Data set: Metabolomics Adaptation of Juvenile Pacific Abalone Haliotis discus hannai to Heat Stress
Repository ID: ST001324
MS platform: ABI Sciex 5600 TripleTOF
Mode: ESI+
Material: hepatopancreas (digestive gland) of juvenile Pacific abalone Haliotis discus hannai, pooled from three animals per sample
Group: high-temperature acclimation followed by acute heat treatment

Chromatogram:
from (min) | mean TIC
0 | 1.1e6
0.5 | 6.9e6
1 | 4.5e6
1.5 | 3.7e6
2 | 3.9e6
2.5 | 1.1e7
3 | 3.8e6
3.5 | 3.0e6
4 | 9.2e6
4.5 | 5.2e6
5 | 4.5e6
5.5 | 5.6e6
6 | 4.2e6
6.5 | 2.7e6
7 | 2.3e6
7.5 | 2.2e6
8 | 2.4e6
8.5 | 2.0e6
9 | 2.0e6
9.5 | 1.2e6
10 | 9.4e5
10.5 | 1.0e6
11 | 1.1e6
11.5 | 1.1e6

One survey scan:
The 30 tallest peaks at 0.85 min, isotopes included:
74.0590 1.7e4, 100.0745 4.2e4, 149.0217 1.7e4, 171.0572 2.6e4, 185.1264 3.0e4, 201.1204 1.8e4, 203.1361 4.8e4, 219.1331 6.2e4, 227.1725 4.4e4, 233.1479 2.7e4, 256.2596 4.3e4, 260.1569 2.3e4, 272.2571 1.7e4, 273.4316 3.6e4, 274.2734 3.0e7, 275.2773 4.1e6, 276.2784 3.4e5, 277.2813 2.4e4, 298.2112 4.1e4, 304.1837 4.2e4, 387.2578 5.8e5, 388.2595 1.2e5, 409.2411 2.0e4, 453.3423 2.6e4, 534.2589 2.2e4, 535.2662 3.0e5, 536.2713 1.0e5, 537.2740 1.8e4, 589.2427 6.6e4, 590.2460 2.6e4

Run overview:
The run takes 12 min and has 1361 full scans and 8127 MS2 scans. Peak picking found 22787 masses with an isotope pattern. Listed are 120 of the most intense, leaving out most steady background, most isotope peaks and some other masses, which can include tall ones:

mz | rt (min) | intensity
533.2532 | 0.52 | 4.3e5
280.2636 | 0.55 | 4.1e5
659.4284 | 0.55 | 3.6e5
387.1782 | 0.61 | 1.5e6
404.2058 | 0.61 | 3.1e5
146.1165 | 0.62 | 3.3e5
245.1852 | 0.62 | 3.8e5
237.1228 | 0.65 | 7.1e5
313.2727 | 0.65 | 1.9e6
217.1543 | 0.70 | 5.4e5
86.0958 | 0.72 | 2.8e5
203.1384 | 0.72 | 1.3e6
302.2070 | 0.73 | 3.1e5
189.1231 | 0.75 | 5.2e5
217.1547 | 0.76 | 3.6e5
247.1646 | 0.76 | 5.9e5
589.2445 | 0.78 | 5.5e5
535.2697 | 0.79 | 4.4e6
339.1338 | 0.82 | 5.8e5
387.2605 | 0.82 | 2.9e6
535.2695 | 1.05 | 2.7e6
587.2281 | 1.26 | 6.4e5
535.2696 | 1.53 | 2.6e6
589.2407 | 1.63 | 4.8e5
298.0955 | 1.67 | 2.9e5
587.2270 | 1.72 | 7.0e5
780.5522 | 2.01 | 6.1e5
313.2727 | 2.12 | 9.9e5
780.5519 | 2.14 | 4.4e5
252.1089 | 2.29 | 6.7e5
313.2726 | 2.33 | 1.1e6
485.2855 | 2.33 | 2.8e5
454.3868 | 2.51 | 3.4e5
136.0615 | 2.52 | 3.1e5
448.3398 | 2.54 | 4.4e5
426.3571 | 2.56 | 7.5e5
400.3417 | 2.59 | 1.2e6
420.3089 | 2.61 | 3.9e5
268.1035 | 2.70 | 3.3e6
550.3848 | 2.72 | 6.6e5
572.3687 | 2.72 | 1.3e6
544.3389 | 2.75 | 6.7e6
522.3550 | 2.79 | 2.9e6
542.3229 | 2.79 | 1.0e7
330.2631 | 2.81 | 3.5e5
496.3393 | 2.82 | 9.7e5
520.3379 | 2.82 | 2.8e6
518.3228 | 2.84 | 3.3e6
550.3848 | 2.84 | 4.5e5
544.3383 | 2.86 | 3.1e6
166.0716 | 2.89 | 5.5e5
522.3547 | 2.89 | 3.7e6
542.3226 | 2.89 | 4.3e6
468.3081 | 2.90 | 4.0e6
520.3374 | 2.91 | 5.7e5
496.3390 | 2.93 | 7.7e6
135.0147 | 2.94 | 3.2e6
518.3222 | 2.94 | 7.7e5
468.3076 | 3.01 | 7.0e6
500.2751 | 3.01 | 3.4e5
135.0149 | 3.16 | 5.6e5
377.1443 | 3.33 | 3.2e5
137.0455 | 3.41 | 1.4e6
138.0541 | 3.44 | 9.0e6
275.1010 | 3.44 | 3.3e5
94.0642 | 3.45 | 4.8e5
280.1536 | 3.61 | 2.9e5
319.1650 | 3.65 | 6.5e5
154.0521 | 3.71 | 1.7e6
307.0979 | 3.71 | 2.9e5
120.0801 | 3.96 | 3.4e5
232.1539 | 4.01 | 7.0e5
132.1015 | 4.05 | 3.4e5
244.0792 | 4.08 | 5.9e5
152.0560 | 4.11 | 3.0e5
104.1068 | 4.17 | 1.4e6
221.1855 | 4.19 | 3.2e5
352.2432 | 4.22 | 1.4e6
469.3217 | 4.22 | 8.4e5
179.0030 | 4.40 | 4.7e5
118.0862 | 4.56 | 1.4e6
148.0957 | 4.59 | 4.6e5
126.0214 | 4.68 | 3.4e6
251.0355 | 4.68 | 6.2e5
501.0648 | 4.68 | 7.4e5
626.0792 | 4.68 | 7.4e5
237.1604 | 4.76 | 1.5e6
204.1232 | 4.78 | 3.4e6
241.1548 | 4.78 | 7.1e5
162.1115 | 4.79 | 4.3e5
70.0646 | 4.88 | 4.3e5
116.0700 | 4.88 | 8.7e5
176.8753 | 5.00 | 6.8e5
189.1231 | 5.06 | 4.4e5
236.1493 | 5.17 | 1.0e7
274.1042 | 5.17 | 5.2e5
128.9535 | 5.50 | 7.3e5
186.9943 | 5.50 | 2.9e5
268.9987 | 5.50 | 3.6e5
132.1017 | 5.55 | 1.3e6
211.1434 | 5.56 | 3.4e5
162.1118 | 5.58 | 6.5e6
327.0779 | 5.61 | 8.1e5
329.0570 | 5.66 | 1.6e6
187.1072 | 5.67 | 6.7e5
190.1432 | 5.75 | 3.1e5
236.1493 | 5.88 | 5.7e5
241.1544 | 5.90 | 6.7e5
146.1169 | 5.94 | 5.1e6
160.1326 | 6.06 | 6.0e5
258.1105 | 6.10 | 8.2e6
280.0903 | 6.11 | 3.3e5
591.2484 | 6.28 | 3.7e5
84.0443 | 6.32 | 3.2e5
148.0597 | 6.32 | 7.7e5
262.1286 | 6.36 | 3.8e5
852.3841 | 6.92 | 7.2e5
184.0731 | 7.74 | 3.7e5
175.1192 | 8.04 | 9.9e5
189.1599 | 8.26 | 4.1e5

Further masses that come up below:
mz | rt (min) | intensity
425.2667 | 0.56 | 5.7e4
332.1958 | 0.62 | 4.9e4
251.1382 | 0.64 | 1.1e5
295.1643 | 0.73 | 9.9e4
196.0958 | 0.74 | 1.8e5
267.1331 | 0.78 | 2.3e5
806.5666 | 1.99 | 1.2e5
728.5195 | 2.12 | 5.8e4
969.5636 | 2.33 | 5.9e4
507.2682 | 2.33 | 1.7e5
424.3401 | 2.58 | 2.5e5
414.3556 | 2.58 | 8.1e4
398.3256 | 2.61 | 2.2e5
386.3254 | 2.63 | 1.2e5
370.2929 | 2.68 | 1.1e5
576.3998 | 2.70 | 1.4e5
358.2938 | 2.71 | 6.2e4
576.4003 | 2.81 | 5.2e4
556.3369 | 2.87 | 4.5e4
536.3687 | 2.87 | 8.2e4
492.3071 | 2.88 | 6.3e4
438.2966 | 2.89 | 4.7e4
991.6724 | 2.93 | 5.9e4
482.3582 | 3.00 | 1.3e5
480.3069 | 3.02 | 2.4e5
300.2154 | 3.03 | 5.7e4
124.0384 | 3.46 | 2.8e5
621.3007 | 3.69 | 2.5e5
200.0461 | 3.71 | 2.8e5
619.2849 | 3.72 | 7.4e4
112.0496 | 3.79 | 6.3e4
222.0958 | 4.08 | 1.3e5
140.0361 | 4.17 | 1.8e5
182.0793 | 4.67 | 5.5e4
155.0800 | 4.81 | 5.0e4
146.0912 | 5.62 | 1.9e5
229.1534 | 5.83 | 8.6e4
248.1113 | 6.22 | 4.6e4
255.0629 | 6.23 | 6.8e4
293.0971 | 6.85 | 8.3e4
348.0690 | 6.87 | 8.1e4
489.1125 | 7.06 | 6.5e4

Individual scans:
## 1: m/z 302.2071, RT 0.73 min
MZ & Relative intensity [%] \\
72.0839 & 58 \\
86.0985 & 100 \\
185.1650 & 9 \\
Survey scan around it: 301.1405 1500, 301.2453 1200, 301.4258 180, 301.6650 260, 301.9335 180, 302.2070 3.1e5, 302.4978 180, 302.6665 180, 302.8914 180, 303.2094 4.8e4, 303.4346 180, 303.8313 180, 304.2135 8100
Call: Tentatively Ile-Val-Ala, CCC(C)C(N)C(=O)NC(C(=O)NC(C)C(=O)O)C(C)C or a related isomer (C14H27N3O4, [M+H]+). (p = 0.51).
Peak formulas, by exact mass: 185.1650 C10H21N2O+ | 86.0985 C5H12N+
Ranked candidates for C14H27N3O4 [M+H]+: Ile-Val-Ala, CCC(C)C(N)C(=O)NC(C(=O)NC(C)C(=O)O)C(C)C, p=24% | Val-Ile-Ala, CCC(C)C(NC(=O)C(N)C(C)C)C(=O)NC(C)C(=O)O, p=4% | Leu-Val-Ala, CC(C)CC(N)C(=O)NC(C(=O)NC(C)C(=O)O)C(C)C, p=3% | none of these, p=69%

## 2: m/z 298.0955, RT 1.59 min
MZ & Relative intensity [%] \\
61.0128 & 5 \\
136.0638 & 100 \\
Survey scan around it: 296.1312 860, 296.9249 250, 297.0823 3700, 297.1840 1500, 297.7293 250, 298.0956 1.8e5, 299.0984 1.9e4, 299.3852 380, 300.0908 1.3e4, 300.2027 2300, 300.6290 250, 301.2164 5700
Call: Level 2: 5'-methylthioadenosine | C11H15N5O3S | [M+H]+ | c12ncnc(N)c1ncn2C1OC(CSC)C(O)C1O.
Peak formulas, by exact mass: 136.0638 C5H6N5+ protonated adenine

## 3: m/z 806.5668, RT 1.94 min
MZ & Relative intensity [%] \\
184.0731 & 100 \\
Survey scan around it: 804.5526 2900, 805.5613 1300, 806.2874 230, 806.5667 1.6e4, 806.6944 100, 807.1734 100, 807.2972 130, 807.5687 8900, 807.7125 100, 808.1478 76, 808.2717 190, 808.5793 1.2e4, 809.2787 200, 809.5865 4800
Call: Level 3: PC 38:6 | C46H80NO8P | [M+H]+.
Peak formulas, by exact mass: 184.0731 C5H15NO4P+

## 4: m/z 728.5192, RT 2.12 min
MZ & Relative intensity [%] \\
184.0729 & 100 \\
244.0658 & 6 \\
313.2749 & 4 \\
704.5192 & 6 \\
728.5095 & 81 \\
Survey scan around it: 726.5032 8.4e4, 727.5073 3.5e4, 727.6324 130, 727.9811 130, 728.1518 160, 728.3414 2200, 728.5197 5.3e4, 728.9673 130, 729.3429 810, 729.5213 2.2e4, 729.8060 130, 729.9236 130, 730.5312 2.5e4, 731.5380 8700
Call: Level 3: PC 32:3 | C40H74NO8P | [M+H]+.
Peak formulas, by exact mass: 313.2749 C19H37O3+

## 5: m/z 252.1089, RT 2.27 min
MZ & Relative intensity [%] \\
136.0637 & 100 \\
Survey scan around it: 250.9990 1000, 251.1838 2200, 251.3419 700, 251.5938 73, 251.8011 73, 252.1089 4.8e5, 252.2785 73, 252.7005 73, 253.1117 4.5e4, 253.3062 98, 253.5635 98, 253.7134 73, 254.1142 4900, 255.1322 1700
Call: Level 2: Deoxyadenosine | C10H13N5O3 | [M+H]+ | Nc1ncnc2c1ncn2C1CC(O)C(CO)O1 The isomer 5'-deoxyadenosine (CC1OC(n2cnc3c(N)ncnc32)C(O)C1O) fits about as well.
Peak formulas, by exact mass: 136.0637 C5H6N5+

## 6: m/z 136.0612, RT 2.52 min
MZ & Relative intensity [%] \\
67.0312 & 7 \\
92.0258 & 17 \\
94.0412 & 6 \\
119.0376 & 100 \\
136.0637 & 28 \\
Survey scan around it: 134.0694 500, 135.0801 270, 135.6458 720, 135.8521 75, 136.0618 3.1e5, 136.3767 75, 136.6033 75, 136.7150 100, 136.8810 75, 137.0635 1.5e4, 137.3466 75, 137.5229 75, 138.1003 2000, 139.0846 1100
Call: C5H5N5, seen as [M+H]+. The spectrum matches Adenine, Nc1ncnc2[nH]cnc12 (MSI level 2).
Peak formulas, by exact mass: 136.0637 precursor | 119.0376 C5H3N4+ (loss of NH3) | 94.0412 C4H4N3+ (loss of CH2N2) | 92.0258 C4H2N3+ (loss of CH4N2) | 67.0312 C3H3N2+ (loss of C2H3N3)

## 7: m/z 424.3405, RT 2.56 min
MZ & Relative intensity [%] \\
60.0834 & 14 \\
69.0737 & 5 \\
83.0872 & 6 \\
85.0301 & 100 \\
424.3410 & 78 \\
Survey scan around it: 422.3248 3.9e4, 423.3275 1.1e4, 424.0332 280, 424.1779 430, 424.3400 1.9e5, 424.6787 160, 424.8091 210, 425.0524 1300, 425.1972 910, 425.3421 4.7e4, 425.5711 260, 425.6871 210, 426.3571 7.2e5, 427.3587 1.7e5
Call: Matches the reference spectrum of CAR 18:2: C25H45NO4, ion [M+H]+.
Peak formulas, by exact mass: 424.3410 precursor | 85.0301 C4H5O2+ | 83.0872 C6H11+

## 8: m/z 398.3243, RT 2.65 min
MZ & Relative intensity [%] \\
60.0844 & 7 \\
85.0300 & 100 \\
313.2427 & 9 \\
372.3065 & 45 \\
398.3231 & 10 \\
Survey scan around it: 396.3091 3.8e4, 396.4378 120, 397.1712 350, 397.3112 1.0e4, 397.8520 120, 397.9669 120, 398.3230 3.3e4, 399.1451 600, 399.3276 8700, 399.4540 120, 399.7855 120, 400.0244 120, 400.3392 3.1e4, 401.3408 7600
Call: [M+H]+ of CAR 16:1, C23H43NO4 (rule-based lipid annotation).
Peak formulas, by exact mass: 85.0300 C4H5O2+

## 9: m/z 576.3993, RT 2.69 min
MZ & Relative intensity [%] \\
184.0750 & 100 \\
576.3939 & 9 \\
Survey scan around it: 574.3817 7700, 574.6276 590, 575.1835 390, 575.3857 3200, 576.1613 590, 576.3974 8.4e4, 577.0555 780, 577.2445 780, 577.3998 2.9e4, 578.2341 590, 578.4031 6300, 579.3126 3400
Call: Likely the lipid LPC 22:2 or its isomer PC O-22:2 (C30H58NO7P, [M+H]+). (p = 0.72).
Peak formulas, by exact mass: 184.0750 C5H15NO4P+

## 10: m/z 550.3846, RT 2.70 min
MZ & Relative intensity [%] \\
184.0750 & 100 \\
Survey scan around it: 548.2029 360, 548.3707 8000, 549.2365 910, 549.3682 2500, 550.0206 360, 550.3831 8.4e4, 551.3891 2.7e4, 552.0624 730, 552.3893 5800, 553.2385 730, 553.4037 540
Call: Lipid LPC 20:1 (C28H56NO7P, [M+H]+); chains and positions are not fixed. (p = 0.91).
Peak formulas, by exact mass: 184.0750 C5H15NO4P+

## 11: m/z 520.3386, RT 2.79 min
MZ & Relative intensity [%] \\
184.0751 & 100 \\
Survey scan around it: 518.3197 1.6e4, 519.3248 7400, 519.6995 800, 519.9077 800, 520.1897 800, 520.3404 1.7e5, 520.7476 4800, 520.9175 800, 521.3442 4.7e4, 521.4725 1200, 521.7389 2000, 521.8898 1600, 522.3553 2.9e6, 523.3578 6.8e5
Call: Likely the lipid LPC 18:2 (C26H50NO7P, [M+H]+). (p = 0.84).
Peak formulas, by exact mass: 184.0751 C5H15NO4P+

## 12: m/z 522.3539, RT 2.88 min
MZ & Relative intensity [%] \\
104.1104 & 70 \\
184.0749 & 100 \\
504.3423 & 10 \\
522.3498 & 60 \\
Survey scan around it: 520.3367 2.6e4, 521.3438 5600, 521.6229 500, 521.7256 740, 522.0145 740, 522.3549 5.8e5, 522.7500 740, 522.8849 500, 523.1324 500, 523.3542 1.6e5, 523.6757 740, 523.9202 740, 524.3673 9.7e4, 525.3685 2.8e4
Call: Lipid LPC 18:1 (C26H52NO7P, [M+H]+), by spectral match. Double-bond position and branching are not determined.
Peak formulas, by exact mass: 184.0749 C5H15NO4P+

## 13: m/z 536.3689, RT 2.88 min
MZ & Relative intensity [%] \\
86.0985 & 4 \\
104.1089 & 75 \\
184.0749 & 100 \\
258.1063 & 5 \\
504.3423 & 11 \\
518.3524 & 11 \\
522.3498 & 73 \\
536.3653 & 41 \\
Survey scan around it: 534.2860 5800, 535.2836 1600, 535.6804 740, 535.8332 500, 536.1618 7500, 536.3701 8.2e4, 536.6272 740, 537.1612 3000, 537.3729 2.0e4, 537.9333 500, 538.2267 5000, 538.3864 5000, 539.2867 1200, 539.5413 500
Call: lysophosphatidylcholine; LPC 19:1; C27H54NO7P; [M+H]+.
Peak formulas, by exact mass: 184.0749 C5H15NO4P+ | 104.1089 C5H14NO+ | 86.0985 C5H12N+

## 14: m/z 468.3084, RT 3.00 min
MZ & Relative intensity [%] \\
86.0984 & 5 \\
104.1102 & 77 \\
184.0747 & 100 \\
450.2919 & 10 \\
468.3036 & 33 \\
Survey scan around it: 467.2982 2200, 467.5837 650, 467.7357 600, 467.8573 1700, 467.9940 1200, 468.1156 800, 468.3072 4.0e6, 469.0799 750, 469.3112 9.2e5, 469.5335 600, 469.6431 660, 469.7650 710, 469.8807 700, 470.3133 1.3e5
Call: C22H47NO7P, seen as [M]+: LPC 14:0.
Peak formulas, by exact mass: 184.0747 C5H15NO4P+ | 86.0984 C5H12N+

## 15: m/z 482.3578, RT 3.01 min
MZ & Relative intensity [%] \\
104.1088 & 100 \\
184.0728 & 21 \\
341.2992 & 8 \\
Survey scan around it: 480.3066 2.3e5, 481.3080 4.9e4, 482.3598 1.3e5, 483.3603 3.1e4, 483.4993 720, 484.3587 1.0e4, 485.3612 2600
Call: C24H52NO6P, seen as [M+H]+: LPC O-16:0.
Peak formulas, by exact mass: 104.1088 C5H14NO+

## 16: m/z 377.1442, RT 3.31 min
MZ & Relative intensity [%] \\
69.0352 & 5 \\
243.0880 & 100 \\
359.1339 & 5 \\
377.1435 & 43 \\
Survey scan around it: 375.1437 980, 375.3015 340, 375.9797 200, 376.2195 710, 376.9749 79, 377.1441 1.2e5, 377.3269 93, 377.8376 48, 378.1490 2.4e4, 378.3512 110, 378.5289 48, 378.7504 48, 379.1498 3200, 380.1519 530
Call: [M+H]+ of Riboflavin (C17H20N4O6); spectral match. Cc1cc2nc3c(=O)[nH]c(=O)nc-3n(CC(O)C(O)C(O)CO)c2cc1C.
Peak formulas, by exact mass: 69.0352 C4H5O+

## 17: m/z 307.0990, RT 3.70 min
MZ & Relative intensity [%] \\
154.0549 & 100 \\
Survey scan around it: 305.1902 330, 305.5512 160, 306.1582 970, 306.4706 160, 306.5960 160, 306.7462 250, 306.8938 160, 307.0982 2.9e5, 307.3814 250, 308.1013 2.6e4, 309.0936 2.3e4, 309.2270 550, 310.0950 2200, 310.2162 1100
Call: [2M+H]+ of C4H11NO3S; best candidate, uncertain: 2-(Dimethylamino)ethanesulfonic acid, CN(C)CCS(=O)(=O)O. This ion alone may not settle the call. (p = 0.70).
Peak formulas, by exact mass: 154.0549 C4H12NO3S+

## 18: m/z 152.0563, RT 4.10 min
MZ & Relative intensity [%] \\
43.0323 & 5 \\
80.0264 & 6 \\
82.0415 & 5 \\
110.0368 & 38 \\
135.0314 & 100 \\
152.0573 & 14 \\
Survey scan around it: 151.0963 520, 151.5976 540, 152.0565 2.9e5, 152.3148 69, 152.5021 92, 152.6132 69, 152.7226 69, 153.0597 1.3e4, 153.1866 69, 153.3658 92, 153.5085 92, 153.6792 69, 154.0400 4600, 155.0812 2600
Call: C5H5N5O, seen as [M+H]+. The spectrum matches guanine, N=c1nc(O)c2nc[nH]c2[nH]1 (MSI level 2).
Peak formulas, by exact mass: 152.0573 precursor | 135.0314 C5H3N4O+ (loss of NH3) | 110.0368 C4H4N3O+ (loss of CH2N2)

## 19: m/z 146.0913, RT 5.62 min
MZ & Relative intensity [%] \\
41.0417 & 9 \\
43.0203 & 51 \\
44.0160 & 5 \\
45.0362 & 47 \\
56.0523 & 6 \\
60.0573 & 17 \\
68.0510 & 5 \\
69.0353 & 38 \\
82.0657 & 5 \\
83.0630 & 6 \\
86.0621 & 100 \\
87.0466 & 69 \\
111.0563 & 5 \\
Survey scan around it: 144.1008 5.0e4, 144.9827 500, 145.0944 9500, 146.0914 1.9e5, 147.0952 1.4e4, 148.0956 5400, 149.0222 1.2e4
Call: Neutral formula C5H11N3O2 ([M+H]+); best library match 4-guanidinobutanoic acid, SMILES N=C(N)NCCCC(=O)O.
Peak formulas, by exact mass: 111.0563 C5H7N2O+ (loss of H2O + NH3) | 86.0621 C4H8NO+ (loss of CH4N2O) | 69.0353 C4H5O+ (loss of CH7N3O) | 68.0510 C4H6N+ (loss of CH6N2O2)

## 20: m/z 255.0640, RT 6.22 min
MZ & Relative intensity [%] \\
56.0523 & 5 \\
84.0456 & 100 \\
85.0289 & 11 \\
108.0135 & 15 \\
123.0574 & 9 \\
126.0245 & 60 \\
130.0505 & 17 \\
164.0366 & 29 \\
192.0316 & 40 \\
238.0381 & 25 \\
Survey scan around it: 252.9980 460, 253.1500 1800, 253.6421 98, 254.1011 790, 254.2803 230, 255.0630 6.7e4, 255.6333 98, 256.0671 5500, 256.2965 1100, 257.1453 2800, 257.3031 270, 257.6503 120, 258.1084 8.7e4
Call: Likely Glutaurine, NC(CCC(=O)NCCS(=O)(=O)O)C(=O)O (C7H14N2O6S, [M+H]+). (p = 0.76). Class: Carboxylic acids and derivatives.
Peak formulas, by exact mass: 238.0381 C7H12NO6S+ (loss of NH3) | 130.0505 C5H8NO3+ | 126.0245 C2H8NO3S+ | 123.0574 C6H7N2O+ | 108.0135 C2H6NO2S+ | 85.0289 C4H5O2+ | 84.0456 C4H6NO+
Ranked candidates for C7H14N2O6S [M+H]+: Glutaurine, NC(CCC(=O)NCCS(=O)(=O)O)C(=O)O, p=76% | 5-amino-5-oxo-2-(2-sulfoethylamino)pentanoic acid, NC(=O)CCC(NCCS(=O)(=O)O)C(=O)O, p=5% | none of these, p=19%

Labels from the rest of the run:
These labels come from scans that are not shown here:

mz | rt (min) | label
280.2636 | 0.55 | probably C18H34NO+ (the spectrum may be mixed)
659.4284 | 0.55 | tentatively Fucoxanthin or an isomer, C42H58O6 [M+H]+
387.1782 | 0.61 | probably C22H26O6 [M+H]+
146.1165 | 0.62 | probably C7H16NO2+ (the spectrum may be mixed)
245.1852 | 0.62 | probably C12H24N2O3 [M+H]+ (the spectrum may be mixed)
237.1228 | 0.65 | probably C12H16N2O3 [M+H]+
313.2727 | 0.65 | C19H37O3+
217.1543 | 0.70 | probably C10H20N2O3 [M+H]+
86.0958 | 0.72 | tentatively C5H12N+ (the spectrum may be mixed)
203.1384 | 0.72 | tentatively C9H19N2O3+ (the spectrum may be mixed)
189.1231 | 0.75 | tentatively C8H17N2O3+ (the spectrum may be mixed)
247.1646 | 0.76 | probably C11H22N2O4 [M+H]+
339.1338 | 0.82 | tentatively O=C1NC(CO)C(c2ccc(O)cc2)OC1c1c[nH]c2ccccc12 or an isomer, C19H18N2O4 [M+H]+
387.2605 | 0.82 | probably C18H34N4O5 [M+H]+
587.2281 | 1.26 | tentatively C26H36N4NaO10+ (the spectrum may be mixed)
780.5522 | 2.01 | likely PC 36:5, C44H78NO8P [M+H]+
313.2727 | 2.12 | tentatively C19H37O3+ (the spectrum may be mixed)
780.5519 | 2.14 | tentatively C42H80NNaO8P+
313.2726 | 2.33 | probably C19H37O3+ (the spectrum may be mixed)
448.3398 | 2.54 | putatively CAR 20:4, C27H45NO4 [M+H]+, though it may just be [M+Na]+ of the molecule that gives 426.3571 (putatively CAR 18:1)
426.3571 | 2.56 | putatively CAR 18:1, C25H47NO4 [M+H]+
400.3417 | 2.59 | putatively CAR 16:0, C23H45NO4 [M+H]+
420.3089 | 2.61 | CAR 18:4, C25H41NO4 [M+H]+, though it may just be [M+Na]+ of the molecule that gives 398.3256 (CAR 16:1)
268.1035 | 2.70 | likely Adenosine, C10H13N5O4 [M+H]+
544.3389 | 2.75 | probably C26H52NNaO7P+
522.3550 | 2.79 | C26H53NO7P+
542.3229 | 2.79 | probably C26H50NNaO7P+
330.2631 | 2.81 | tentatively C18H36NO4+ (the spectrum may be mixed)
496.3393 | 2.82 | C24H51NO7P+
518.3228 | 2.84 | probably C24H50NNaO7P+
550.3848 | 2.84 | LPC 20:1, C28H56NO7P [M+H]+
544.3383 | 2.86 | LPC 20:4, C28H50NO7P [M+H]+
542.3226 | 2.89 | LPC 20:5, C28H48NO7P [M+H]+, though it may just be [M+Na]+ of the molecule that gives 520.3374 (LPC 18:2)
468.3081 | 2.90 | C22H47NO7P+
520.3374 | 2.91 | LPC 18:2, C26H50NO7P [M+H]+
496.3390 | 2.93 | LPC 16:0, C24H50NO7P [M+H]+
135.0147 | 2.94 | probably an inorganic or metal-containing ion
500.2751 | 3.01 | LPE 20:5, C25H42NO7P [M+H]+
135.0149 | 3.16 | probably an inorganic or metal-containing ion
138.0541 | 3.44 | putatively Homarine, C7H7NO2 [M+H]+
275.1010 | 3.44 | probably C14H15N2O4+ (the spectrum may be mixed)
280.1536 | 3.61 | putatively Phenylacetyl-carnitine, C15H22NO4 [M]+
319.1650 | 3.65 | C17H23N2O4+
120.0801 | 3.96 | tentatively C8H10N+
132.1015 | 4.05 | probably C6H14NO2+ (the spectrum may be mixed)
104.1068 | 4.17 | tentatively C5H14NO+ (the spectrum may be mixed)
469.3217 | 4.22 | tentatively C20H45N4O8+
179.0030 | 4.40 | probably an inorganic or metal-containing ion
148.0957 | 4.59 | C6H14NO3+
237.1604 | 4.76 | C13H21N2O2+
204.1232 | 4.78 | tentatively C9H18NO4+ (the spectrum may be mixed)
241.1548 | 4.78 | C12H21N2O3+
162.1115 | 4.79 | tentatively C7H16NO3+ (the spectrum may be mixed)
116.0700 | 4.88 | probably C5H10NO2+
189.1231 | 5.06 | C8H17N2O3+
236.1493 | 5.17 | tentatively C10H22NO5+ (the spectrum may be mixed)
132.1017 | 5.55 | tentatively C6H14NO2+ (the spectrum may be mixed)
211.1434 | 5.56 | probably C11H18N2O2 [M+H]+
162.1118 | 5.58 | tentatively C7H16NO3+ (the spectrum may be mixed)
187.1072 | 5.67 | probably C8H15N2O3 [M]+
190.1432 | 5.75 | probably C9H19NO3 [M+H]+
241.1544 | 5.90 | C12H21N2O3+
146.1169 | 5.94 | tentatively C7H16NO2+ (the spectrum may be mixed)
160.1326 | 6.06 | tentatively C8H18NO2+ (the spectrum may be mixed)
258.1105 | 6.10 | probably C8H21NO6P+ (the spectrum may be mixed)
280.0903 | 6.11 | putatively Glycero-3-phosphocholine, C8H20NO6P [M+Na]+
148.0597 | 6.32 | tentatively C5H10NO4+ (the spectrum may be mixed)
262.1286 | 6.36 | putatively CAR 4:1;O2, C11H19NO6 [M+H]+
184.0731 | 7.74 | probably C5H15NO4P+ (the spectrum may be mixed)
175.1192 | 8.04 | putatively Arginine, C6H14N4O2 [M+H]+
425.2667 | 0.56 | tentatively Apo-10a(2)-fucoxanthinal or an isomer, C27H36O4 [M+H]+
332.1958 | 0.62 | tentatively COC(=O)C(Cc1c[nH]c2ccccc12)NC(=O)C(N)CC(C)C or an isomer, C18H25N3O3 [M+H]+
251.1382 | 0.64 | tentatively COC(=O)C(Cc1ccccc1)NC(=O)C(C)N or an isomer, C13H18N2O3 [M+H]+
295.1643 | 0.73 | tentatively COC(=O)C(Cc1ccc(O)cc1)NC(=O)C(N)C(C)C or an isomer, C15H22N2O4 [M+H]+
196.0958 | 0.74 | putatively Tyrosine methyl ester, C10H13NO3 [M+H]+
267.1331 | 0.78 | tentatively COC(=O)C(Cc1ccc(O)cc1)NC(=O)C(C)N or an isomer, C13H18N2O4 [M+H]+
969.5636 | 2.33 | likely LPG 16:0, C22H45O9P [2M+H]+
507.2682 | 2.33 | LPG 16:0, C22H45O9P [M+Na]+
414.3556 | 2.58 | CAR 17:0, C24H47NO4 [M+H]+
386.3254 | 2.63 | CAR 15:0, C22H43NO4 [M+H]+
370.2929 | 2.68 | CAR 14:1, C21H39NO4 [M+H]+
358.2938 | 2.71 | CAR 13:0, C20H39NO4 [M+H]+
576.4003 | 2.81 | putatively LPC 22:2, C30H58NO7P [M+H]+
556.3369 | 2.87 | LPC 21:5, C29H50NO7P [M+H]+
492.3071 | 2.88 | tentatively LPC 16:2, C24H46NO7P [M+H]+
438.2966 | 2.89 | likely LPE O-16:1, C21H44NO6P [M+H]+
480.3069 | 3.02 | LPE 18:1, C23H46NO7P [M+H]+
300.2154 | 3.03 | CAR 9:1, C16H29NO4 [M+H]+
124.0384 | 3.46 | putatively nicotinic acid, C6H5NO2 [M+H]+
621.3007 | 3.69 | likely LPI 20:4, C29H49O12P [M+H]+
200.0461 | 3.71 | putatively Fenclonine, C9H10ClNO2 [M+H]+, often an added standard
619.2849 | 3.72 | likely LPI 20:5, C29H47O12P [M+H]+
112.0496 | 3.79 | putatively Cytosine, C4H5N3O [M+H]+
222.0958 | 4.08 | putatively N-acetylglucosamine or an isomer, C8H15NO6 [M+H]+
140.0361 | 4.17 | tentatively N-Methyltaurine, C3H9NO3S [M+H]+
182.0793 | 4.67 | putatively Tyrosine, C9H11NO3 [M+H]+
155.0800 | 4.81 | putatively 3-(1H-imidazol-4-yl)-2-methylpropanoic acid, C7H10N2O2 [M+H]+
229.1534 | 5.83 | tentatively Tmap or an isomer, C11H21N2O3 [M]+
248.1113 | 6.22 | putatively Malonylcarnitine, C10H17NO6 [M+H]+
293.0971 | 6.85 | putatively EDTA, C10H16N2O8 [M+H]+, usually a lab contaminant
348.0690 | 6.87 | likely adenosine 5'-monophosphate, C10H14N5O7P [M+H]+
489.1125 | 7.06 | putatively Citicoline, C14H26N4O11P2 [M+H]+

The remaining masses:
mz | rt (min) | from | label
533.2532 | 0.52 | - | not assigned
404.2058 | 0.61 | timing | probably [M+NH4]+ of the molecule that gives 387.1782 (C22H26O6)
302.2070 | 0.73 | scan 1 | tentatively Ile-Val-Ala or an isomer, C14H27N3O4 [M+H]+
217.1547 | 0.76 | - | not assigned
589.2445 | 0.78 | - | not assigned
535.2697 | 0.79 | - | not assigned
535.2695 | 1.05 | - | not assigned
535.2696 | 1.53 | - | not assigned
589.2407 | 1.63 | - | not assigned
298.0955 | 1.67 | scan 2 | putatively 5'-methylthioadenosine, C11H15N5O3S [M+H]+
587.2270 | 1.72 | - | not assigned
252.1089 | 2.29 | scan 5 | putatively Deoxyadenosine or an isomer, C10H13N5O3 [M+H]+
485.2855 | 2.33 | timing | probably [M+H]+ of the molecule that gives 507.2682 (LPG 16:0)
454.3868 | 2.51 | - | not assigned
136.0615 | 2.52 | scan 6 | putatively Adenine, C5H5N5 [M+H]+
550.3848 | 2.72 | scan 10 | LPC 20:1, C28H56NO7P [M+H]+
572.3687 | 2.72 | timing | probably [M+Na]+ of the molecule that gives 550.3848 (LPC 20:1)
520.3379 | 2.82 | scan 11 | likely LPC 18:2, C26H50NO7P [M+H]+
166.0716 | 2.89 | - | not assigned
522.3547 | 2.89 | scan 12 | putatively LPC 18:1, C26H52NO7P [M+H]+
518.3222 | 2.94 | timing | probably [M+Na]+ of the molecule that gives 496.3390 (LPC 16:0)
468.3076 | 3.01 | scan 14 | putatively LPC 14:0, C22H47NO7P [M]+
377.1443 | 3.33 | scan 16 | putatively Riboflavin, C17H20N4O6 [M+H]+
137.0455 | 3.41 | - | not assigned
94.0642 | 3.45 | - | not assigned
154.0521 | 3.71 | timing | probably [M+H]+ of the molecule that gives 307.0979 (tentatively 2-(Dimethylamino)ethanesulfonic acid), usually a lab contaminant
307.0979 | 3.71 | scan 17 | tentatively 2-(Dimethylamino)ethanesulfonic acid, C4H11NO3S [2M+H]+, usually a lab contaminant
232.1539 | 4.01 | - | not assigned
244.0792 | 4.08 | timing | probably [M+Na]+ of the molecule that gives 222.0958 (putatively N-acetylglucosamine or an isomer)
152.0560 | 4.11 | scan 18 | putatively guanine, C5H5N5O [M+H]+
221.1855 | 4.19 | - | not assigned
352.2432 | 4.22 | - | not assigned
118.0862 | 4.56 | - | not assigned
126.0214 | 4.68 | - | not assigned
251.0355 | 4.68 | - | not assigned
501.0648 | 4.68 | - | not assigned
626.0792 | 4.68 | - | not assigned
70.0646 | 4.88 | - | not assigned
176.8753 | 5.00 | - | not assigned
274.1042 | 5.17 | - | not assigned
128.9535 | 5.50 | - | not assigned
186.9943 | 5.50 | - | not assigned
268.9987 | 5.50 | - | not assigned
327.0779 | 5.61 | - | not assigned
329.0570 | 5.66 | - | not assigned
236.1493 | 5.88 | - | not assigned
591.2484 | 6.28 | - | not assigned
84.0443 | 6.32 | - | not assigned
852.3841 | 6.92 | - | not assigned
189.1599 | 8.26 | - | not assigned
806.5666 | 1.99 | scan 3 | PC 38:6, C46H80NO8P [M+H]+
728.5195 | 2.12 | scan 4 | PC 32:3, C40H74NO8P [M+H]+
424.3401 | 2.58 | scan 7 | putatively CAR 18:2, C25H45NO4 [M+H]+
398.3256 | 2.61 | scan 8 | CAR 16:1, C23H43NO4 [M+H]+
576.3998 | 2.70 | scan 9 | likely LPC 22:2 or its isomer PC O-22:2, C30H58NO7P [M+H]+
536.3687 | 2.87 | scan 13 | LPC 19:1, C27H54NO7P [M+H]+
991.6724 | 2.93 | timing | probably [2M+H]+ of the molecule that gives 496.3390 (LPC 16:0)
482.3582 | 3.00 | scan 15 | putatively LPC O-16:0, C24H52NO6P [M+H]+
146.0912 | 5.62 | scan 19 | putatively 4-guanidinobutanoic acid, C5H11N3O2 [M+H]+
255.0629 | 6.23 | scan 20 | likely Glutaurine, C7H14N2O6S [M+H]+

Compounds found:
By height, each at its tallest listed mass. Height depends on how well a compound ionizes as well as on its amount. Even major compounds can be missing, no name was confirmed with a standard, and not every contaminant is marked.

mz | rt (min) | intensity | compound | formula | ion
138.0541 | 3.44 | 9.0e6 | putatively Homarine | C7H7NO2 | [M+H]+
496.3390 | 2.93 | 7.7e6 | LPC 16:0 | C24H50NO7P | [M+H]+
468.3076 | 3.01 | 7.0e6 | putatively LPC 14:0 | C22H47NO7P | [M]+
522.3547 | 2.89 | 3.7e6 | putatively LPC 18:1 | C26H52NO7P | [M+H]+
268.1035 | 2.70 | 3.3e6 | likely Adenosine | C10H13N5O4 | [M+H]+
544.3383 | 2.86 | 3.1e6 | LPC 20:4 | C28H50NO7P | [M+H]+
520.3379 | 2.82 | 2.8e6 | likely LPC 18:2 | C26H50NO7P | [M+H]+
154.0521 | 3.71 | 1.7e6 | tentatively 2-(Dimethylamino)ethanesulfonic acid, usually a lab contaminant | C4H11NO3S | probably [M+H]+
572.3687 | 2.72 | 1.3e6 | LPC 20:1 | C28H56NO7P | probably [M+Na]+
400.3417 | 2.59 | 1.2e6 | putatively CAR 16:0 | C23H45NO4 | [M+H]+
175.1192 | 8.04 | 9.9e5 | putatively Arginine | C6H14N4O2 | [M+H]+
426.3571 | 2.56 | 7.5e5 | putatively CAR 18:1 | C25H47NO4 | [M+H]+
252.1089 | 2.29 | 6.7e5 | putatively Deoxyadenosine or an isomer | C10H13N5O3 | [M+H]+
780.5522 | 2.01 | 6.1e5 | likely PC 36:5 | C44H78NO8P | [M+H]+
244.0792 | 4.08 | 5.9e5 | putatively N-acetylglucosamine or an isomer | C8H15NO6 | probably [M+Na]+
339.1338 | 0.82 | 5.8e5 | tentatively O=C1NC(CO)C(c2ccc(O)cc2)OC1c1c[nH]c2ccccc12 or an isomer | C19H18N2O4 | [M+H]+
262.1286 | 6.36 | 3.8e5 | putatively CAR 4:1;O2 | C11H19NO6 | [M+H]+
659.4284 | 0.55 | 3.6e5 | tentatively Fucoxanthin or an isomer | C42H58O6 | [M+H]+
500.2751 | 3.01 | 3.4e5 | LPE 20:5 | C25H42NO7P | [M+H]+
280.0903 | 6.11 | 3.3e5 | putatively Glycero-3-phosphocholine | C8H20NO6P | [M+Na]+
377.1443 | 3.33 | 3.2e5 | putatively Riboflavin | C17H20N4O6 | [M+H]+
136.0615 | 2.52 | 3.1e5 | putatively Adenine | C5H5N5 | [M+H]+
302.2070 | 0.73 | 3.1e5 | tentatively Ile-Val-Ala or an isomer | C14H27N3O4 | [M+H]+
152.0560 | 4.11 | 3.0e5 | putatively guanine | C5H5N5O | [M+H]+
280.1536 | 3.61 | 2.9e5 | putatively Phenylacetyl-carnitine | C15H22NO4 | [M]+
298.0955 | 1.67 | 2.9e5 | putatively 5'-methylthioadenosine | C11H15N5O3S | [M+H]+
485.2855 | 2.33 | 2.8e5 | LPG 16:0 | C22H45O9P | probably [M+H]+
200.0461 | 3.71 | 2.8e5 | putatively Fenclonine, often an added standard | C9H10ClNO2 | [M+H]+
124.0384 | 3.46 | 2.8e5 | putatively nicotinic acid | C6H5NO2 | [M+H]+
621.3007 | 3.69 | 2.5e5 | likely LPI 20:4 | C29H49O12P | [M+H]+
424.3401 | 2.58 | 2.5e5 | putatively CAR 18:2 | C25H45NO4 | [M+H]+
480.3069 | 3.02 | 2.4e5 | LPE 18:1 | C23H46NO7P | [M+H]+
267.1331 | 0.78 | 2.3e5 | tentatively COC(=O)C(Cc1ccc(O)cc1)NC(=O)C(C)N or an isomer | C13H18N2O4 | [M+H]+
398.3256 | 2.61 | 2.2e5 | CAR 16:1 | C23H43NO4 | [M+H]+
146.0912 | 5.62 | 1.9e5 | putatively 4-guanidinobutanoic acid | C5H11N3O2 | [M+H]+
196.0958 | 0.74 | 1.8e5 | putatively Tyrosine methyl ester | C10H13NO3 | [M+H]+
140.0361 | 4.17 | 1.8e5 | tentatively N-Methyltaurine | C3H9NO3S | [M+H]+
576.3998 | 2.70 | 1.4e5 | likely LPC 22:2 or its isomer PC O-22:2 | C30H58NO7P | [M+H]+
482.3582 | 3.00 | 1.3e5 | putatively LPC O-16:0 | C24H52NO6P | [M+H]+
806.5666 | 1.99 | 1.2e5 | PC 38:6 | C46H80NO8P | [M+H]+
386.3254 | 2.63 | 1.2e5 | CAR 15:0 | C22H43NO4 | [M+H]+
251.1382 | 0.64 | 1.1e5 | tentatively COC(=O)C(Cc1ccccc1)NC(=O)C(C)N or an isomer | C13H18N2O3 | [M+H]+
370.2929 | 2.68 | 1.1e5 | CAR 14:1 | C21H39NO4 | [M+H]+
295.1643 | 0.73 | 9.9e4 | tentatively COC(=O)C(Cc1ccc(O)cc1)NC(=O)C(N)C(C)C or an isomer | C15H22N2O4 | [M+H]+
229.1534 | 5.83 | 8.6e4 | tentatively Tmap or an isomer | C11H21N2O3 | [M]+
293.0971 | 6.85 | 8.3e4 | putatively EDTA, usually a lab contaminant | C10H16N2O8 | [M+H]+
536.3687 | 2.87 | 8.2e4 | LPC 19:1 | C27H54NO7P | [M+H]+
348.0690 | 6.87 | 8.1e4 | likely adenosine 5'-monophosphate | C10H14N5O7P | [M+H]+
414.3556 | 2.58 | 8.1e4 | CAR 17:0 | C24H47NO4 | [M+H]+
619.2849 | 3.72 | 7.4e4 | likely LPI 20:5 | C29H47O12P | [M+H]+
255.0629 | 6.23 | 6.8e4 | likely Glutaurine | C7H14N2O6S | [M+H]+
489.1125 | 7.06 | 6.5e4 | putatively Citicoline | C14H26N4O11P2 | [M+H]+
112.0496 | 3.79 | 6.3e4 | putatively Cytosine | C4H5N3O | [M+H]+
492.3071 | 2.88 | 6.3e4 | tentatively LPC 16:2 | C24H46NO7P | [M+H]+
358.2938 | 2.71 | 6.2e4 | CAR 13:0 | C20H39NO4 | [M+H]+
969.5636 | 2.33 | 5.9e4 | likely LPG 16:0 | C22H45O9P | [2M+H]+
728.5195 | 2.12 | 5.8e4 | PC 32:3 | C40H74NO8P | [M+H]+
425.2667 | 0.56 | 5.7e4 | tentatively Apo-10a(2)-fucoxanthinal or an isomer | C27H36O4 | [M+H]+
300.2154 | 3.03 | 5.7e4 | CAR 9:1 | C16H29NO4 | [M+H]+
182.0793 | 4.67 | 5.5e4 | putatively Tyrosine | C9H11NO3 | [M+H]+
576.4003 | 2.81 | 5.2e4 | putatively LPC 22:2 | C30H58NO7P | [M+H]+
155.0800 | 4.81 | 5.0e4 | putatively 3-(1H-imidazol-4-yl)-2-methylpropanoic acid | C7H10N2O2 | [M+H]+
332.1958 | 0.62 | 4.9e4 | tentatively COC(=O)C(Cc1c[nH]c2ccccc12)NC(=O)C(N)CC(C)C or an isomer | C18H25N3O3 | [M+H]+
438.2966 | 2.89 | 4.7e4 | likely LPE O-16:1 | C21H44NO6P | [M+H]+
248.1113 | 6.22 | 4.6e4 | putatively Malonylcarnitine | C10H17NO6 | [M+H]+
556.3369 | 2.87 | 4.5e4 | LPC 21:5 | C29H50NO7P | [M+H]+